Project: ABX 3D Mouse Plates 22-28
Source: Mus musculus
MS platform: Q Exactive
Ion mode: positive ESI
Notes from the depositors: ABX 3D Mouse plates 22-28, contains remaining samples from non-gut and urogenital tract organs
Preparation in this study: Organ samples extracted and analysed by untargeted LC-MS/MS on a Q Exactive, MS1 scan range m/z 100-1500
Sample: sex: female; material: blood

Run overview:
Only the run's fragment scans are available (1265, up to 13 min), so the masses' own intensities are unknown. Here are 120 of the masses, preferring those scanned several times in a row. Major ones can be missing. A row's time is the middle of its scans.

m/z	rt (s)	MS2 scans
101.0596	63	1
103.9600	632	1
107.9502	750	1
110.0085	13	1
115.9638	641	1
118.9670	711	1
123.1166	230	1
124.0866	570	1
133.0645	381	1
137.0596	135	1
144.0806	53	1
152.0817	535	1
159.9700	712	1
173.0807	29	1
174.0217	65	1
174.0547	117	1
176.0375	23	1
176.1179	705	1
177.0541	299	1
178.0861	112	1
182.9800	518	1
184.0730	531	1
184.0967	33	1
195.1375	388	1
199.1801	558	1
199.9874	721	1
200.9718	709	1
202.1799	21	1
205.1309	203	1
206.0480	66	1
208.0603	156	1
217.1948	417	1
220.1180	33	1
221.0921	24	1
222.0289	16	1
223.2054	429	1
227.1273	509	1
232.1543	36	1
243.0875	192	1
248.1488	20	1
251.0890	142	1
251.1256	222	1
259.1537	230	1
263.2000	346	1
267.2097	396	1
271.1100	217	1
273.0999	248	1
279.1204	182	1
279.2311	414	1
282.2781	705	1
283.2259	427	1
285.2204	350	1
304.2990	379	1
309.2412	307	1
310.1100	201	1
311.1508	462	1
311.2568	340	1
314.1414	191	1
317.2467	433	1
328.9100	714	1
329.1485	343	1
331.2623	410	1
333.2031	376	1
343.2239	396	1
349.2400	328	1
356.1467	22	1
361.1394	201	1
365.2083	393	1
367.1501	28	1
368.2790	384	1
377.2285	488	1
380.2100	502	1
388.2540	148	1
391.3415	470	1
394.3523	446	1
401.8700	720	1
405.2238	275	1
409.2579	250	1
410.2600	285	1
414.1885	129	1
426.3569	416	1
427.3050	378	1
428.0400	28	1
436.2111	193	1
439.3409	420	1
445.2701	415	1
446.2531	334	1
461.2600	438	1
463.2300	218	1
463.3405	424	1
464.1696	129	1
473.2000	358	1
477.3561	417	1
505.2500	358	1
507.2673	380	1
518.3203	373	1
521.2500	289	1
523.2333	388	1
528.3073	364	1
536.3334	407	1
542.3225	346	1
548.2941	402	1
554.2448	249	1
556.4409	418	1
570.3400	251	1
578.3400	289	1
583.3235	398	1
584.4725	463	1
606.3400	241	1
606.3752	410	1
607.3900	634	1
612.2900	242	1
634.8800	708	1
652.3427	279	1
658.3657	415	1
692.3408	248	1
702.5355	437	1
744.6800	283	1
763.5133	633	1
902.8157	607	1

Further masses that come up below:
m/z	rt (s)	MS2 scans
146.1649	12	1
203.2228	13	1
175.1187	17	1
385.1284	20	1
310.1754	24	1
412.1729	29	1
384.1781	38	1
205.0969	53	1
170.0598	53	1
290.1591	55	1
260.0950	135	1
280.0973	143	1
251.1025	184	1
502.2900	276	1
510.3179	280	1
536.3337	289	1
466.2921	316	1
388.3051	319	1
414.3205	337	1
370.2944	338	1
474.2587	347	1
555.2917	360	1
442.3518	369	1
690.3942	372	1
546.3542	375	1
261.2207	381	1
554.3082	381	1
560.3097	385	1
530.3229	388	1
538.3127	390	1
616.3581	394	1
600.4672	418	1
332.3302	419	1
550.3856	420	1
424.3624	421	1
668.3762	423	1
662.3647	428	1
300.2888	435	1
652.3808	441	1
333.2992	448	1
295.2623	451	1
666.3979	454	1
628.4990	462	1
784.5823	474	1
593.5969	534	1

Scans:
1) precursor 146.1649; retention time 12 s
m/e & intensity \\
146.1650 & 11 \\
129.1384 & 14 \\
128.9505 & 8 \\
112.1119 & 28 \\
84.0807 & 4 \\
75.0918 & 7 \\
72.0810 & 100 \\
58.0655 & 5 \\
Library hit: spermidine; C7H19N3; [M+H]+; NCCCCNCCCN. Stereochemistry is not determined.
Peaks:
146.1650 = precursor
129.1384 = C7H17N2+
75.0918 = C3H11N2+
72.0810 = C4H10N+ from *CCCCN
58.0655 = C3H8N+

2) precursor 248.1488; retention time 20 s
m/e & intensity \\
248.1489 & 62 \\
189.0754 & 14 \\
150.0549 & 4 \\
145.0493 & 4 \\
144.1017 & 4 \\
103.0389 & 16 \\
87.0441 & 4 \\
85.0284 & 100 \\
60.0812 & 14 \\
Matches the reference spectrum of CAR 4:0;O: C11H21NO5, ion [M+H]+.
Peaks:
248.1489 = precursor
189.0754 = C8H13O5+
144.1017 = C7H14NO2+
103.0389 = C4H7O3+
85.0284 = C4H5O2+
60.0812 = C3H10N+

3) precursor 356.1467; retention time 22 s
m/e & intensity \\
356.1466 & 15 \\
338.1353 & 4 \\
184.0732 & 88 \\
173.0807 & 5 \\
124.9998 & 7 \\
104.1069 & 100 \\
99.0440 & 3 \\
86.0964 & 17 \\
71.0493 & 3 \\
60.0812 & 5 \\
A weak lead: LPC 5:1;O, C13H26NO8P, [M+H]+.
Peaks:
356.1466 = precursor
184.0732 = C5H15NO4P+
173.0807 = C8H13O4+
124.9998 = C2H6O4P+
104.1069 = C5H14NO+
86.0964 = C5H12N+
60.0812 = C3H10N+

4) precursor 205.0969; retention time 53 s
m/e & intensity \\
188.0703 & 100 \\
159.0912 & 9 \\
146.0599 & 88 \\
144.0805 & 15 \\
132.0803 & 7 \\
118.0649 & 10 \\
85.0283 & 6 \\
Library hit: Tryptophan; C11H12N2O2; [M+H]+; NC(Cc1c[nH]c2ccccc12)C(=O)O. Alternative with the same formula: O=C(O)CNCc1c[nH]c2ccccc12.
Peaks:
188.0703 = C11H10NO2+
159.0912 = C10H11N2+
146.0599 = C9H8NO+
144.0805 = C10H10N+
132.0803 = C9H10N+
118.0649 = C8H8N+

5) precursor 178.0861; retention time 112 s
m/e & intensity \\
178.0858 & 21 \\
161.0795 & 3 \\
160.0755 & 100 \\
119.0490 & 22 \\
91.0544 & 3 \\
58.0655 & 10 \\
[M+H]+ of C10H11NO2, probably 5-Hydroxytryptophol, OCCc1c[nH]c2ccc(O)cc12.
Chance of each structure for C10H11NO2 [M+H]+:
5-Hydroxytryptophol, OCCc1c[nH]c2ccc(O)cc12, p=74%
something else, p=26%
Peaks:
178.0858 = precursor
160.0755 = C10H10NO+
119.0490 = C8H7O+
58.0655 = C3H8N+

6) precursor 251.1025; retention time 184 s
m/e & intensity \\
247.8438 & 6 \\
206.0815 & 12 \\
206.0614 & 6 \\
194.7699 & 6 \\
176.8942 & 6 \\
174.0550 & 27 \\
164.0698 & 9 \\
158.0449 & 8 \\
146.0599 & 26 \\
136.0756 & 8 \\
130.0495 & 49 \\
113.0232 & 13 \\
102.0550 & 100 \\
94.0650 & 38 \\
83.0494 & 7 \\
[M+H]+ of C12H14N2O4; a weak lead is methyl 4-(2-aminophenyl)-2-formamido-4-oxobutanoate, COC(=O)C(CC(=O)c1ccccc1N)NC=O or something close to it. Likely class: Carboxylic acids and derivatives.
Chance of each structure for C12H14N2O4 [M+H]+:
methyl 4-(2-aminophenyl)-2-formamido-4-oxobutanoate, COC(=O)C(CC(=O)c1ccccc1N)NC=O, p=34%
something else, p=66%
Peaks:
206.0815 = C11H12NO3+
174.0550 = C10H8NO2+
164.0698 = C9H10NO2+
158.0449 = C6H8NO4+
146.0599 = C9H8NO+
136.0756 = C8H10NO+
130.0495 = C5H8NO3+
113.0232 = C5H5O3+
102.0550 = C4H8NO2+
94.0650 = C6H8N+
83.0494 = C5H7O+

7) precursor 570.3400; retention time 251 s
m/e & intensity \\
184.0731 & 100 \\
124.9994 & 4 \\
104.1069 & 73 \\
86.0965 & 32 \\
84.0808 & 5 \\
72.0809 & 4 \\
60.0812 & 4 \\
A weak lead: LPC 18:1;O3, C26H52NO10P, [M+H]+.
Peaks:
184.0731 = C5H15NO4P+
104.1069 = C5H14NO+
86.0965 = C5H12N+
84.0808 = C5H10N+

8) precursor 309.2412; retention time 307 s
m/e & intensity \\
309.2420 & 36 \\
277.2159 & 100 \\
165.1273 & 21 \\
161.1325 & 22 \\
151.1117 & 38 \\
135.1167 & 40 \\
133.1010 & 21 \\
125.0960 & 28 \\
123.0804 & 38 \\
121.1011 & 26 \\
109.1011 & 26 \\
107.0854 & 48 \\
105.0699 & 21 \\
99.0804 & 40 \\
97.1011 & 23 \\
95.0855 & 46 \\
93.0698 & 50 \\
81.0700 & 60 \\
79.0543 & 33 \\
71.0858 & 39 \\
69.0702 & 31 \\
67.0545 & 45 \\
Likely the lipid FA 18:3;O methyl ester (C19H32O3, [M+H]+).
Peaks:
309.2420 = precursor
277.2159 = C18H29O2+
165.1273 = C11H17O+
161.1325 = C12H17+
151.1117 = C10H15O+
135.1167 = C10H15+
133.1010 = C10H13+
125.0960 = C8H13O+
123.0804 = C8H11O+
121.1011 = C9H13+
109.1011 = C8H13+
107.0854 = C8H11+
105.0699 = C8H9+
99.0804 = C6H11O+
97.1011 = C7H13+
95.0855 = C7H11+
93.0698 = C7H9+
81.0700 = C6H9+
79.0543 = C6H7+
71.0858 = C5H11+
69.0702 = C5H9+
67.0545 = C5H7+

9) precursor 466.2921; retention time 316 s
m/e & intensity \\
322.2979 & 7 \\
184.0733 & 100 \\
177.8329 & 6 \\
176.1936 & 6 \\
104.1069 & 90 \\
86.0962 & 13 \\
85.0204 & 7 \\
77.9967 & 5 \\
Lipid: LPC 14:1 (C22H44NO7P, [M+H]+).
Peaks:
184.0733 = C5H15NO4P+
104.1069 = C5H14NO+
86.0962 = C5H12N+
77.9967 = C4NO+

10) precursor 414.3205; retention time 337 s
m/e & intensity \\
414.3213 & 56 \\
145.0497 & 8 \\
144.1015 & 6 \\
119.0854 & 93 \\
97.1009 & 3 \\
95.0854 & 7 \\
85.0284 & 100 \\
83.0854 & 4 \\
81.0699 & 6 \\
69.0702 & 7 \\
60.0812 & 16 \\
Fragments are those of a acylcarnitine. Mass fits CAR 16:1;O, C23H43NO5, as [M+H]+.
Peaks:
414.3213 = precursor
145.0497 = C6H9O4+
144.1015 = C7H14NO2+
119.0854 = C9H11+
95.0854 = C7H11+
85.0284 = C4H5O2+
81.0699 = C6H9+
69.0702 = C5H9+
60.0812 = C3H10N+

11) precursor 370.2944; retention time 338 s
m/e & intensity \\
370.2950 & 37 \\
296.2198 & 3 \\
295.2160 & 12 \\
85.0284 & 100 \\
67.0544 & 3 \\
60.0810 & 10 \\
Lipid: CAR 14:1 (C21H39NO4, [M+H]+).
Peaks:
370.2950 = precursor
85.0284 = C4H5O2+
60.0810 = C3H10N+

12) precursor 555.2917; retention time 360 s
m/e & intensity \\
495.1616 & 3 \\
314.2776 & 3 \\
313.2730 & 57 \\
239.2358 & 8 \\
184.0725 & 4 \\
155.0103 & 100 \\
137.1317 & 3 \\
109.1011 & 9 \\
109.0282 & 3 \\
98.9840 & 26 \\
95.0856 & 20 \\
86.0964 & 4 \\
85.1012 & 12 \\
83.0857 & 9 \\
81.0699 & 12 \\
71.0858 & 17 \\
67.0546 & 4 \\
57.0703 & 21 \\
Likely the lipid LPI 16:0 (C25H49O12P, [M+H-H2O]+).
Peaks:
313.2730 = C19H37O3+
239.2358 = C16H31O+
155.0103 = C3H8O5P+
109.1011 = C8H13+
98.9840 = H4O4P+
95.0856 = C7H11+
85.1012 = C6H13+
83.0857 = C6H11+
81.0699 = C6H9+
71.0858 = C5H11+
67.0546 = C5H7+
57.0703 = C4H9+

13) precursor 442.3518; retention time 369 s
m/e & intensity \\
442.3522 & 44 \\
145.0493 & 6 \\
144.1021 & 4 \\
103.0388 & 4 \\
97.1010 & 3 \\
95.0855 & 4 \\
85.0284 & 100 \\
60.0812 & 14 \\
[M+H]+ of CAR 18:1;O, C25H47NO5 (rule-based lipid annotation).
Peaks:
442.3522 = precursor
145.0493 = C6H9O4+
144.1021 = C7H14NO2+
85.0284 = C4H5O2+
60.0812 = C3H10N+

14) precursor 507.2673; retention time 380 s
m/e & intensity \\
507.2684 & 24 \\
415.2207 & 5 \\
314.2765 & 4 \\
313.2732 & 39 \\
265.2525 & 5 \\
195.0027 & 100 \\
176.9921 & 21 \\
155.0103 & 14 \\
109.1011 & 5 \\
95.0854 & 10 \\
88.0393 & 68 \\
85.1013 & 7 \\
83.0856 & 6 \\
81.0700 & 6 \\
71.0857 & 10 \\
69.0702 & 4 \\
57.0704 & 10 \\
Likely the lipid LPG 16:0 (C22H45O9P, [M+Na]+).
Peaks:
507.2684 = precursor
415.2207 = C19H37NaO6P+
313.2732 = C19H37O3+
265.2525 = C18H33O+
195.0027 = C3H9NaO6P+
176.9921 = C3H7NaO5P+
109.1011 = C8H13+
95.0854 = C7H11+
85.1013 = C6H13+
83.0856 = C6H11+
81.0700 = C6H9+
71.0857 = C5H11+
57.0704 = C4H9+

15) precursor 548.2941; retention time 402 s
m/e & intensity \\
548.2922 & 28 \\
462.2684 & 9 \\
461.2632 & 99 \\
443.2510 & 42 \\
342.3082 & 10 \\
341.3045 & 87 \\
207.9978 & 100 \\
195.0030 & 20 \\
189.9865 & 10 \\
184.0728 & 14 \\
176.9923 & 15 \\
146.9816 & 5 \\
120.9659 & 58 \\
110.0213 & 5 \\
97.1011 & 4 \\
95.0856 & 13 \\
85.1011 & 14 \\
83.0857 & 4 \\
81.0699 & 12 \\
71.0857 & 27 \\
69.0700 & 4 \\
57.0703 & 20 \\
A weak lead: LPS 18:0, C24H48NO9P, [M+Na]+.
Peaks:
548.2922 = precursor
461.2632 = C21H43NaO7P+
341.3045 = C21H41O3+
207.9978 = C3H8NNaO6P+
195.0030 = C3H9NaO6P+
189.9865 = C3H6NNaO5P+
176.9923 = C3H7NaO5P+
146.9816 = C2H5NaO4P+
110.0213 = C3H5NNaO2+
97.1011 = C7H13+
95.0856 = C7H11+
85.1011 = C6H13+
81.0699 = C6H9+
71.0857 = C5H11+
69.0700 = C5H9+
57.0703 = C4H9+

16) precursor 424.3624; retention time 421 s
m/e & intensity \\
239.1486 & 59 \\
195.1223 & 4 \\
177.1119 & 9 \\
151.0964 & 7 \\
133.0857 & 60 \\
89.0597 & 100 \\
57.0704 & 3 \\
Likely Laureth-5, CCCCCCCCCCCCOCCOCCOCCOCCOCCO or a close isomer (C22H46O6, [M+NH4]+).
Chance of each structure for C22H46O6 [M+NH4]+:
Laureth-5, CCCCCCCCCCCCOCCOCCOCCOCCOCCO, p=49%
CCCCCCCCCCC(C)OCCOCCOCCOCCOCCO, p=17%
CCCCCCCCCC(CC)OCCOCCOCCOCCOCCO, p=9%
CCCCCCCC(CCCC)OCCOCCOCCOCCOCCO, p=4%
something else, p=21%
Peaks:
239.1486 = C10H23O6+
151.0964 = C6H15O4+

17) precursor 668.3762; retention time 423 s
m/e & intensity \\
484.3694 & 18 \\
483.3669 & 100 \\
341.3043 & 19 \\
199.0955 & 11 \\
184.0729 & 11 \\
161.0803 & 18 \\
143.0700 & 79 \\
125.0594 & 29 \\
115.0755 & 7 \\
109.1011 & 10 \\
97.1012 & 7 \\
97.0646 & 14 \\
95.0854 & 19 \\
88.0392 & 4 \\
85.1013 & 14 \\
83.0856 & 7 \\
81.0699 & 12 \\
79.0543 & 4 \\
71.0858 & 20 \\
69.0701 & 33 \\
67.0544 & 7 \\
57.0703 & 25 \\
A weak lead: PS 25:1;O2, C31H58NO12P, [M+H]+.
Peaks:
483.3669 = C28H51O6+
341.3043 = C21H41O3+
199.0955 = C10H15O4+
184.0729 = C5H15NO4P+
161.0803 = C7H13O4+
143.0700 = C7H11O3+
125.0594 = C7H9O2+
115.0755 = C6H11O2+
109.1011 = C8H13+
97.1012 = C7H13+
97.0646 = C6H9O+
95.0854 = C7H11+
88.0392 = C3H6NO2+
85.1013 = C6H13+
83.0856 = C6H11+
81.0699 = C6H9+
79.0543 = C6H7+
71.0858 = C5H11+
69.0701 = C5H9+
67.0544 = C5H7+
57.0703 = C4H9+

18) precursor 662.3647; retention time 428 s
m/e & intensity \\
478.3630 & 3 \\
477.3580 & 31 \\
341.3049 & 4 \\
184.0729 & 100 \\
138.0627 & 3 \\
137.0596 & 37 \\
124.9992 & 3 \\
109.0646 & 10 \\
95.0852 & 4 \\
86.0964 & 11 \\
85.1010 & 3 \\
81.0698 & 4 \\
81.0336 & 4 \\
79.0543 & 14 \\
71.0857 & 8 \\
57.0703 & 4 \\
A weak lead: PS 26:3;O, C32H56NO11P, [M+H]+.
Peaks:
477.3580 = C29H49O5+
341.3049 = C21H41O3+
184.0729 = C5H15NO4P+
137.0596 = C8H9O2+
109.0646 = C7H9O+
86.0964 = C5H12N+
81.0698 = C6H9+
79.0543 = C6H7+
71.0857 = C5H11+
57.0703 = C4H9+

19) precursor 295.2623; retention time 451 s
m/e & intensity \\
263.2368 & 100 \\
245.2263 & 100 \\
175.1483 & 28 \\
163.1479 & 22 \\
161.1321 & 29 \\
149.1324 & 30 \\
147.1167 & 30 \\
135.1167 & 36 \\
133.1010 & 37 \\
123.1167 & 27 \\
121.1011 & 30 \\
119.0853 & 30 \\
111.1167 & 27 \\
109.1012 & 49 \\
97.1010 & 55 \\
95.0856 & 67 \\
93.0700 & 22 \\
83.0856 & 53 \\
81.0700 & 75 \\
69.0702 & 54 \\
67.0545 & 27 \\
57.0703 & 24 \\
A weak lead: FA 18:1;O methyl ester, C19H36O3, [M+H-H2O]+.
Peaks:
263.2368 = C18H31O+
245.2263 = C18H29+
163.1479 = C12H19+
161.1321 = C12H17+
149.1324 = C11H17+
147.1167 = C11H15+
135.1167 = C10H15+
133.1010 = C10H13+
123.1167 = C9H15+
121.1011 = C9H13+
119.0853 = C9H11+
111.1167 = C8H15+
109.1012 = C8H13+
97.1010 = C7H13+
95.0856 = C7H11+
93.0700 = C7H9+
83.0856 = C6H11+
81.0700 = C6H9+
69.0702 = C5H9+
67.0545 = C5H7+
57.0703 = C4H9+

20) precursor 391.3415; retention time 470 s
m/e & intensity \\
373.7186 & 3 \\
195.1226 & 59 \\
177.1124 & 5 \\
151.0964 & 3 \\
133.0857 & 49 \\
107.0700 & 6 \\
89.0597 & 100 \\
Likely 2-[2-[2-(2-tetradecoxyethoxy)ethoxy]ethoxy]ethanol, CCCCCCCCCCCCCCOCCOCCOCCOCCO or a close isomer (C22H46O5, [M+H]+). Likely class: Organooxygen compounds.
Peaks:
195.1226 = C8H19O5+
107.0700 = C4H11O3+

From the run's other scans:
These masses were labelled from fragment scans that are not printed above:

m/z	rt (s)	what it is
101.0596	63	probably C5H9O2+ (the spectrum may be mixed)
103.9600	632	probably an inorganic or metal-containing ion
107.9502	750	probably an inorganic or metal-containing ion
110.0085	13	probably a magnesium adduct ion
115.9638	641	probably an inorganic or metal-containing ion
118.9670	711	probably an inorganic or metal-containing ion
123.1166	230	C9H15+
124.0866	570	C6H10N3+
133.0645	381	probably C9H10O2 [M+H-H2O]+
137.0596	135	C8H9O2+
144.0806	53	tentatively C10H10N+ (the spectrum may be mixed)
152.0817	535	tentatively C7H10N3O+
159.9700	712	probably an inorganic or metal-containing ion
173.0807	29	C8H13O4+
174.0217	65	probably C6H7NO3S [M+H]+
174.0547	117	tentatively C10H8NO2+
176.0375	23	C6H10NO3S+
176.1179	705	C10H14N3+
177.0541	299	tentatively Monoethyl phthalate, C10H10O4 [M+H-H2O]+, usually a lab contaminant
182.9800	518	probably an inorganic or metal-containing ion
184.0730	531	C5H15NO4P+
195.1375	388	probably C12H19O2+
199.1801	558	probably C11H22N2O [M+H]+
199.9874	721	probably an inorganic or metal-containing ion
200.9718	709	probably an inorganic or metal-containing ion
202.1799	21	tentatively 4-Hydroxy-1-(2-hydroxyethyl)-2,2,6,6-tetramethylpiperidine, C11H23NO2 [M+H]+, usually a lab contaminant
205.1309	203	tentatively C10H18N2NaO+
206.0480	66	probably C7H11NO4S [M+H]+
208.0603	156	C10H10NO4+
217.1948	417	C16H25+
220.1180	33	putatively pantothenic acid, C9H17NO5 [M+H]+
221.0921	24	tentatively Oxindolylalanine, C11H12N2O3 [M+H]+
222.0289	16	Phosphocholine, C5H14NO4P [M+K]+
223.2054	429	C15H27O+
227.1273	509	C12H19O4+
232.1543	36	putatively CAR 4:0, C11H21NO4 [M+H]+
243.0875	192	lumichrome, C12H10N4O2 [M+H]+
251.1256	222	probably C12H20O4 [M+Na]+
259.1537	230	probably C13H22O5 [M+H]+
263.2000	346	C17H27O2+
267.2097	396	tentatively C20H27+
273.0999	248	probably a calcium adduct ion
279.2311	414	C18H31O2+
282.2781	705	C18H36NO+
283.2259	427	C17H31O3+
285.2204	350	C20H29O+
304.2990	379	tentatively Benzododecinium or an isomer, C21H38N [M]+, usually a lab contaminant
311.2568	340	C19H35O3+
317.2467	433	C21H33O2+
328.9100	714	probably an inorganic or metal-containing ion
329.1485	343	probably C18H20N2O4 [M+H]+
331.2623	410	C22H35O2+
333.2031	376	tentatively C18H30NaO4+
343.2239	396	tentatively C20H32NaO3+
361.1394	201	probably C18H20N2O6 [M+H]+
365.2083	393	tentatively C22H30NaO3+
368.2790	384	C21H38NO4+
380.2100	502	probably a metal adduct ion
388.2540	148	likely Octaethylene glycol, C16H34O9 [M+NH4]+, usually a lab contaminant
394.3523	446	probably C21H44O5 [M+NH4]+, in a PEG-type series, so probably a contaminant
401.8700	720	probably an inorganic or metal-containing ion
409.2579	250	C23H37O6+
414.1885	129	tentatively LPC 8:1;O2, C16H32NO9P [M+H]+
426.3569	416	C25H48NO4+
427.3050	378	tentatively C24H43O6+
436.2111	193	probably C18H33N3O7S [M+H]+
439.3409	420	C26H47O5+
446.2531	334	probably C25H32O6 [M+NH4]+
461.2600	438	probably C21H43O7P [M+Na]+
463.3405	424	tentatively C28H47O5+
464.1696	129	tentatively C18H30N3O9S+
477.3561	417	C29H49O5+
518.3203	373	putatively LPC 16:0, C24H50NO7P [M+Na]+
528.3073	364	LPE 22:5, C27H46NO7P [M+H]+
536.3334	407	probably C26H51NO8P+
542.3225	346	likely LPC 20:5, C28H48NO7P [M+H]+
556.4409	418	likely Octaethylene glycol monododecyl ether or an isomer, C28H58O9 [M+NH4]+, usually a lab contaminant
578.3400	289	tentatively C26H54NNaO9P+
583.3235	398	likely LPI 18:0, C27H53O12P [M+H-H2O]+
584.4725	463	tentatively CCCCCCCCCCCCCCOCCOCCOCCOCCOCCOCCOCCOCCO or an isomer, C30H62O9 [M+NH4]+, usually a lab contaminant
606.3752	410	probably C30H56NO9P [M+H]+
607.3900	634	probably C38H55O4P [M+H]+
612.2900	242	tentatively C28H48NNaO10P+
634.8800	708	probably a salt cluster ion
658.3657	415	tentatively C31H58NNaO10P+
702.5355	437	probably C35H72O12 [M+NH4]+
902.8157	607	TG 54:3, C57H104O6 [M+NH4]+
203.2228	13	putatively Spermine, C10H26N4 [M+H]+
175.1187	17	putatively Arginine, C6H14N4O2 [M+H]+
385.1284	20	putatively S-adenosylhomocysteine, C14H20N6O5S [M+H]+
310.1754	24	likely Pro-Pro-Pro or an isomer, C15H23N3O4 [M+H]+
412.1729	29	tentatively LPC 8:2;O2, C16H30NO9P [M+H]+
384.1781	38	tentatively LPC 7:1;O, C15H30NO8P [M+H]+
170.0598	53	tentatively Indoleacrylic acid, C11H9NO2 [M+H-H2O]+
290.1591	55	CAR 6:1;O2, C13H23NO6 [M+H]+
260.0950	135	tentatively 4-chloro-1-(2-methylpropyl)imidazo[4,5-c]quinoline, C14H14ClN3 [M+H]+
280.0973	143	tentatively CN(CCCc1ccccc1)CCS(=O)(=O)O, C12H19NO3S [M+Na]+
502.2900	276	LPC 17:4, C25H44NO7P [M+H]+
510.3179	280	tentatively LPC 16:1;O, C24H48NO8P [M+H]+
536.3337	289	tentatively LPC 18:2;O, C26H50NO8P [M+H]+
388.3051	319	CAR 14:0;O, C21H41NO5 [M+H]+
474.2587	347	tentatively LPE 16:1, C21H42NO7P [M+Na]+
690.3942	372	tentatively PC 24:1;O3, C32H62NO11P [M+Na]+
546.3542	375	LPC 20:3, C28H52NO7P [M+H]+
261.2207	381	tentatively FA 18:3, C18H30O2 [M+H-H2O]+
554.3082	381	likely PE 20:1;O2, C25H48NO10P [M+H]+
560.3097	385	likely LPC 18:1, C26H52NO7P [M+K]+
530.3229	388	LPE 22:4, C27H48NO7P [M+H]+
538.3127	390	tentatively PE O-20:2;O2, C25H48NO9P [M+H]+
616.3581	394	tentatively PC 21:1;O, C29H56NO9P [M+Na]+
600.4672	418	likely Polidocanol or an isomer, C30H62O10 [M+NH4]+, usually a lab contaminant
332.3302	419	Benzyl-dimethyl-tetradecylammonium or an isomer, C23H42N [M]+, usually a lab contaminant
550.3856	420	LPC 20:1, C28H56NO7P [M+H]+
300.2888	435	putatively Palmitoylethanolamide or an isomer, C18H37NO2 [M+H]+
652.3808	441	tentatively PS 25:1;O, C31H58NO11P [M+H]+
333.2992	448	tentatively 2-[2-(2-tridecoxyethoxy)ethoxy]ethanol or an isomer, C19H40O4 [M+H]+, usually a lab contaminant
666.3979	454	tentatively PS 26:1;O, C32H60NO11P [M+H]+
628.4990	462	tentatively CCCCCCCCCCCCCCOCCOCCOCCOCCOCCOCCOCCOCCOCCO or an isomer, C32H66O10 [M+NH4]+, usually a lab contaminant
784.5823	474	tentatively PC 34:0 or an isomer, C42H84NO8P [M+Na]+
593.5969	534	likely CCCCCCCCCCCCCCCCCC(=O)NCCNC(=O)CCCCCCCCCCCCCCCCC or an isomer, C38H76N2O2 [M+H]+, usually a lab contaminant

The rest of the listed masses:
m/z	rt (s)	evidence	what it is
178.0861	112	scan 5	likely 5-Hydroxytryptophol, C10H11NO2 [M+H]+
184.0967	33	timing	probably [M+H-2H2O]+ of the molecule that gives 220.1180 (putatively pantothenic acid)
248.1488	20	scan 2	putatively CAR 4:0;O, C11H21NO5 [M+H]+
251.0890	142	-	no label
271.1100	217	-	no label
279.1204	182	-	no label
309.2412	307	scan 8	likely FA 18:3;O methyl ester, C19H32O3 [M+H]+
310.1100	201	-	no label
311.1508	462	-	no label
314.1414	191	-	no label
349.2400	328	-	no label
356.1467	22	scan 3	tentatively LPC 5:1;O, C13H26NO8P [M+H]+
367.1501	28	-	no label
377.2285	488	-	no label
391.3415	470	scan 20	likely 2-[2-[2-(2-tetradecoxyethoxy)ethoxy]ethoxy]ethanol or an isomer, C22H46O5 [M+H]+, usually a lab contaminant
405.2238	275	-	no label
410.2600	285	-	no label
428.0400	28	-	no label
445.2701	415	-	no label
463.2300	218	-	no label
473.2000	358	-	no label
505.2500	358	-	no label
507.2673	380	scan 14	likely LPG 16:0, C22H45O9P [M+Na]+
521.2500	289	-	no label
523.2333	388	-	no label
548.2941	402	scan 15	tentatively LPS 18:0, C24H48NO9P [M+Na]+
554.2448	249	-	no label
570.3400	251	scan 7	tentatively LPC 18:1;O3, C26H52NO10P [M+H]+
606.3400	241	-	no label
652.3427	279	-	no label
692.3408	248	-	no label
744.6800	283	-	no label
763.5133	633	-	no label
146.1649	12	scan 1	putatively spermidine, C7H19N3 [M+H]+
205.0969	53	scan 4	putatively Tryptophan or an isomer, C11H12N2O2 [M+H]+
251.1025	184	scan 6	tentatively methyl 4-(2-aminophenyl)-2-formamido-4-oxobutanoate or an isomer, C12H14N2O4 [M+H]+
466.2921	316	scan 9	LPC 14:1, C22H44NO7P [M+H]+
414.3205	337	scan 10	CAR 16:1;O, C23H43NO5 [M+H]+
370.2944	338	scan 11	CAR 14:1, C21H39NO4 [M+H]+
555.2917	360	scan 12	likely LPI 16:0, C25H49O12P [M+H-H2O]+
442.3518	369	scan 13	CAR 18:1;O, C25H47NO5 [M+H]+
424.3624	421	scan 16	likely Laureth-5 or an isomer, C22H46O6 [M+NH4]+, usually a lab contaminant
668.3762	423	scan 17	tentatively PS 25:1;O2, C31H58NO12P [M+H]+
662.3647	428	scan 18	tentatively PS 26:3;O, C32H56NO11P [M+H]+
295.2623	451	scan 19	tentatively FA 18:1;O methyl ester, C19H36O3 [M+H-H2O]+

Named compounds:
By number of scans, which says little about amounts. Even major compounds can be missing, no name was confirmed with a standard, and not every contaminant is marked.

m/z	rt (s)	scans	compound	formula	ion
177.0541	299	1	tentatively Monoethyl phthalate, usually a lab contaminant	C10H10O4	[M+H-H2O]+
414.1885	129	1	tentatively LPC 8:1;O2	C16H32NO9P	[M+H]+
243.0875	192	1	lumichrome	C12H10N4O2	[M+H]+
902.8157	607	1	TG 54:3	C57H104O6	[M+NH4]+
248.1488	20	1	putatively CAR 4:0;O	C11H21NO5	[M+H]+
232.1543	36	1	putatively CAR 4:0	C11H21NO4	[M+H]+
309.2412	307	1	likely FA 18:3;O methyl ester	C19H32O3	[M+H]+
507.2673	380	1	likely LPG 16:0	C22H45O9P	[M+Na]+
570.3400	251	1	tentatively LPC 18:1;O3	C26H52NO10P	[M+H]+
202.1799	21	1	tentatively 4-Hydroxy-1-(2-hydroxyethyl)-2,2,6,6-tetramethylpiperidine, usually a lab contaminant	C11H23NO2	[M+H]+
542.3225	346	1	likely LPC 20:5	C28H48NO7P	[M+H]+
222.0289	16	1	Phosphocholine	C5H14NO4P	[M+K]+
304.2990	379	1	tentatively Benzododecinium or an isomer, usually a lab contaminant	C21H38N	[M]+
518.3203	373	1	putatively LPC 16:0	C24H50NO7P	[M+Na]+
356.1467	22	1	tentatively LPC 5:1;O	C13H26NO8P	[M+H]+
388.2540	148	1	likely Octaethylene glycol, usually a lab contaminant	C16H34O9	[M+NH4]+
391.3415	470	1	likely 2-[2-[2-(2-tetradecoxyethoxy)ethoxy]ethoxy]ethanol or an isomer, usually a lab contaminant	C22H46O5	[M+H]+
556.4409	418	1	likely Octaethylene glycol monododecyl ether or an isomer, usually a lab contaminant	C28H58O9	[M+NH4]+
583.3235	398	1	likely LPI 18:0	C27H53O12P	[M+H-H2O]+
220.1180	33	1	putatively pantothenic acid	C9H17NO5	[M+H]+
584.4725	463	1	tentatively CCCCCCCCCCCCCCOCCOCCOCCOCCOCCOCCOCCOCCO or an isomer, usually a lab contaminant	C30H62O9	[M+NH4]+
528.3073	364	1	LPE 22:5	C27H46NO7P	[M+H]+
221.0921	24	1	tentatively Oxindolylalanine	C11H12N2O3	[M+H]+
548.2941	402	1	tentatively LPS 18:0	C24H48NO9P	[M+Na]+
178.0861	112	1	likely 5-Hydroxytryptophol	C10H11NO2	[M+H]+
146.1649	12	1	putatively spermidine	C7H19N3	[M+H]+
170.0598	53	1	tentatively Indoleacrylic acid	C11H9NO2	[M+H-H2O]+
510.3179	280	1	tentatively LPC 16:1;O	C24H48NO8P	[M+H]+
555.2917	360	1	likely LPI 16:0	C25H49O12P	[M+H-H2O]+
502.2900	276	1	LPC 17:4	C25H44NO7P	[M+H]+
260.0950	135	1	tentatively 4-chloro-1-(2-methylpropyl)imidazo[4,5-c]quinoline	C14H14ClN3	[M+H]+
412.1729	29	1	tentatively LPC 8:2;O2	C16H30NO9P	[M+H]+
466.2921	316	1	LPC 14:1	C22H44NO7P	[M+H]+
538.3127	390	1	tentatively PE O-20:2;O2	C25H48NO9P	[M+H]+
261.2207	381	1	tentatively FA 18:3	C18H30O2	[M+H-H2O]+
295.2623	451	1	tentatively FA 18:1;O methyl ester	C19H36O3	[M+H-H2O]+
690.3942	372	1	tentatively PC 24:1;O3	C32H62NO11P	[M+Na]+
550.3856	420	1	LPC 20:1	C28H56NO7P	[M+H]+
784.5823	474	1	tentatively PC 34:0 or an isomer	C42H84NO8P	[M+Na]+
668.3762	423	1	tentatively PS 25:1;O2	C31H58NO12P	[M+H]+
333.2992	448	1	tentatively 2-[2-(2-tridecoxyethoxy)ethoxy]ethanol or an isomer, usually a lab contaminant	C19H40O4	[M+H]+
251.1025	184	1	tentatively methyl 4-(2-aminophenyl)-2-formamido-4-oxobutanoate or an isomer	C12H14N2O4	[M+H]+
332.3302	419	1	Benzyl-dimethyl-tetradecylammonium or an isomer, usually a lab contaminant	C23H42N	[M]+
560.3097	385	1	likely LPC 18:1	C26H52NO7P	[M+K]+
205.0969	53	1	putatively Tryptophan or an isomer	C11H12N2O2	[M+H]+
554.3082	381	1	likely PE 20:1;O2	C25H48NO10P	[M+H]+
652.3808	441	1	tentatively PS 25:1;O	C31H58NO11P	[M+H]+
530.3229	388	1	LPE 22:4	C27H48NO7P	[M+H]+
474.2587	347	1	tentatively LPE 16:1	C21H42NO7P	[M+Na]+
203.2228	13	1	putatively Spermine	C10H26N4	[M+H]+
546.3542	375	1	LPC 20:3	C28H52NO7P	[M+H]+
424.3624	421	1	likely Laureth-5 or an isomer, usually a lab contaminant	C22H46O6	[M+NH4]+
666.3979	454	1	tentatively PS 26:1;O	C32H60NO11P	[M+H]+
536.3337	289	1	tentatively LPC 18:2;O	C26H50NO8P	[M+H]+
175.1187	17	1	putatively Arginine	C6H14N4O2	[M+H]+
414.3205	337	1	CAR 16:1;O	C23H43NO5	[M+H]+
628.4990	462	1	tentatively CCCCCCCCCCCCCCOCCOCCOCCOCCOCCOCCOCCOCCOCCO or an isomer, usually a lab contaminant	C32H66O10	[M+NH4]+
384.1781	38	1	tentatively LPC 7:1;O	C15H30NO8P	[M+H]+
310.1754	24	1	likely Pro-Pro-Pro or an isomer	C15H23N3O4	[M+H]+
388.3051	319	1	CAR 14:0;O	C21H41NO5	[M+H]+
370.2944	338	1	CAR 14:1	C21H39NO4	[M+H]+
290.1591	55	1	CAR 6:1;O2	C13H23NO6	[M+H]+
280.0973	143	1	tentatively CN(CCCc1ccccc1)CCS(=O)(=O)O	C12H19NO3S	[M+Na]+
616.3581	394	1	tentatively PC 21:1;O	C29H56NO9P	[M+Na]+
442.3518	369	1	CAR 18:1;O	C25H47NO5	[M+H]+
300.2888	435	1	putatively Palmitoylethanolamide or an isomer	C18H37NO2	[M+H]+
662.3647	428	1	tentatively PS 26:3;O	C32H56NO11P	[M+H]+
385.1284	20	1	putatively S-adenosylhomocysteine	C14H20N6O5S	[M+H]+
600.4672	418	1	likely Polidocanol or an isomer, usually a lab contaminant	C30H62O10	[M+NH4]+
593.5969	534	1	likely CCCCCCCCCCCCCCCCCC(=O)NCCNC(=O)CCCCCCCCCCCCCCCCC or an isomer, usually a lab contaminant	C38H76N2O2	[M+H]+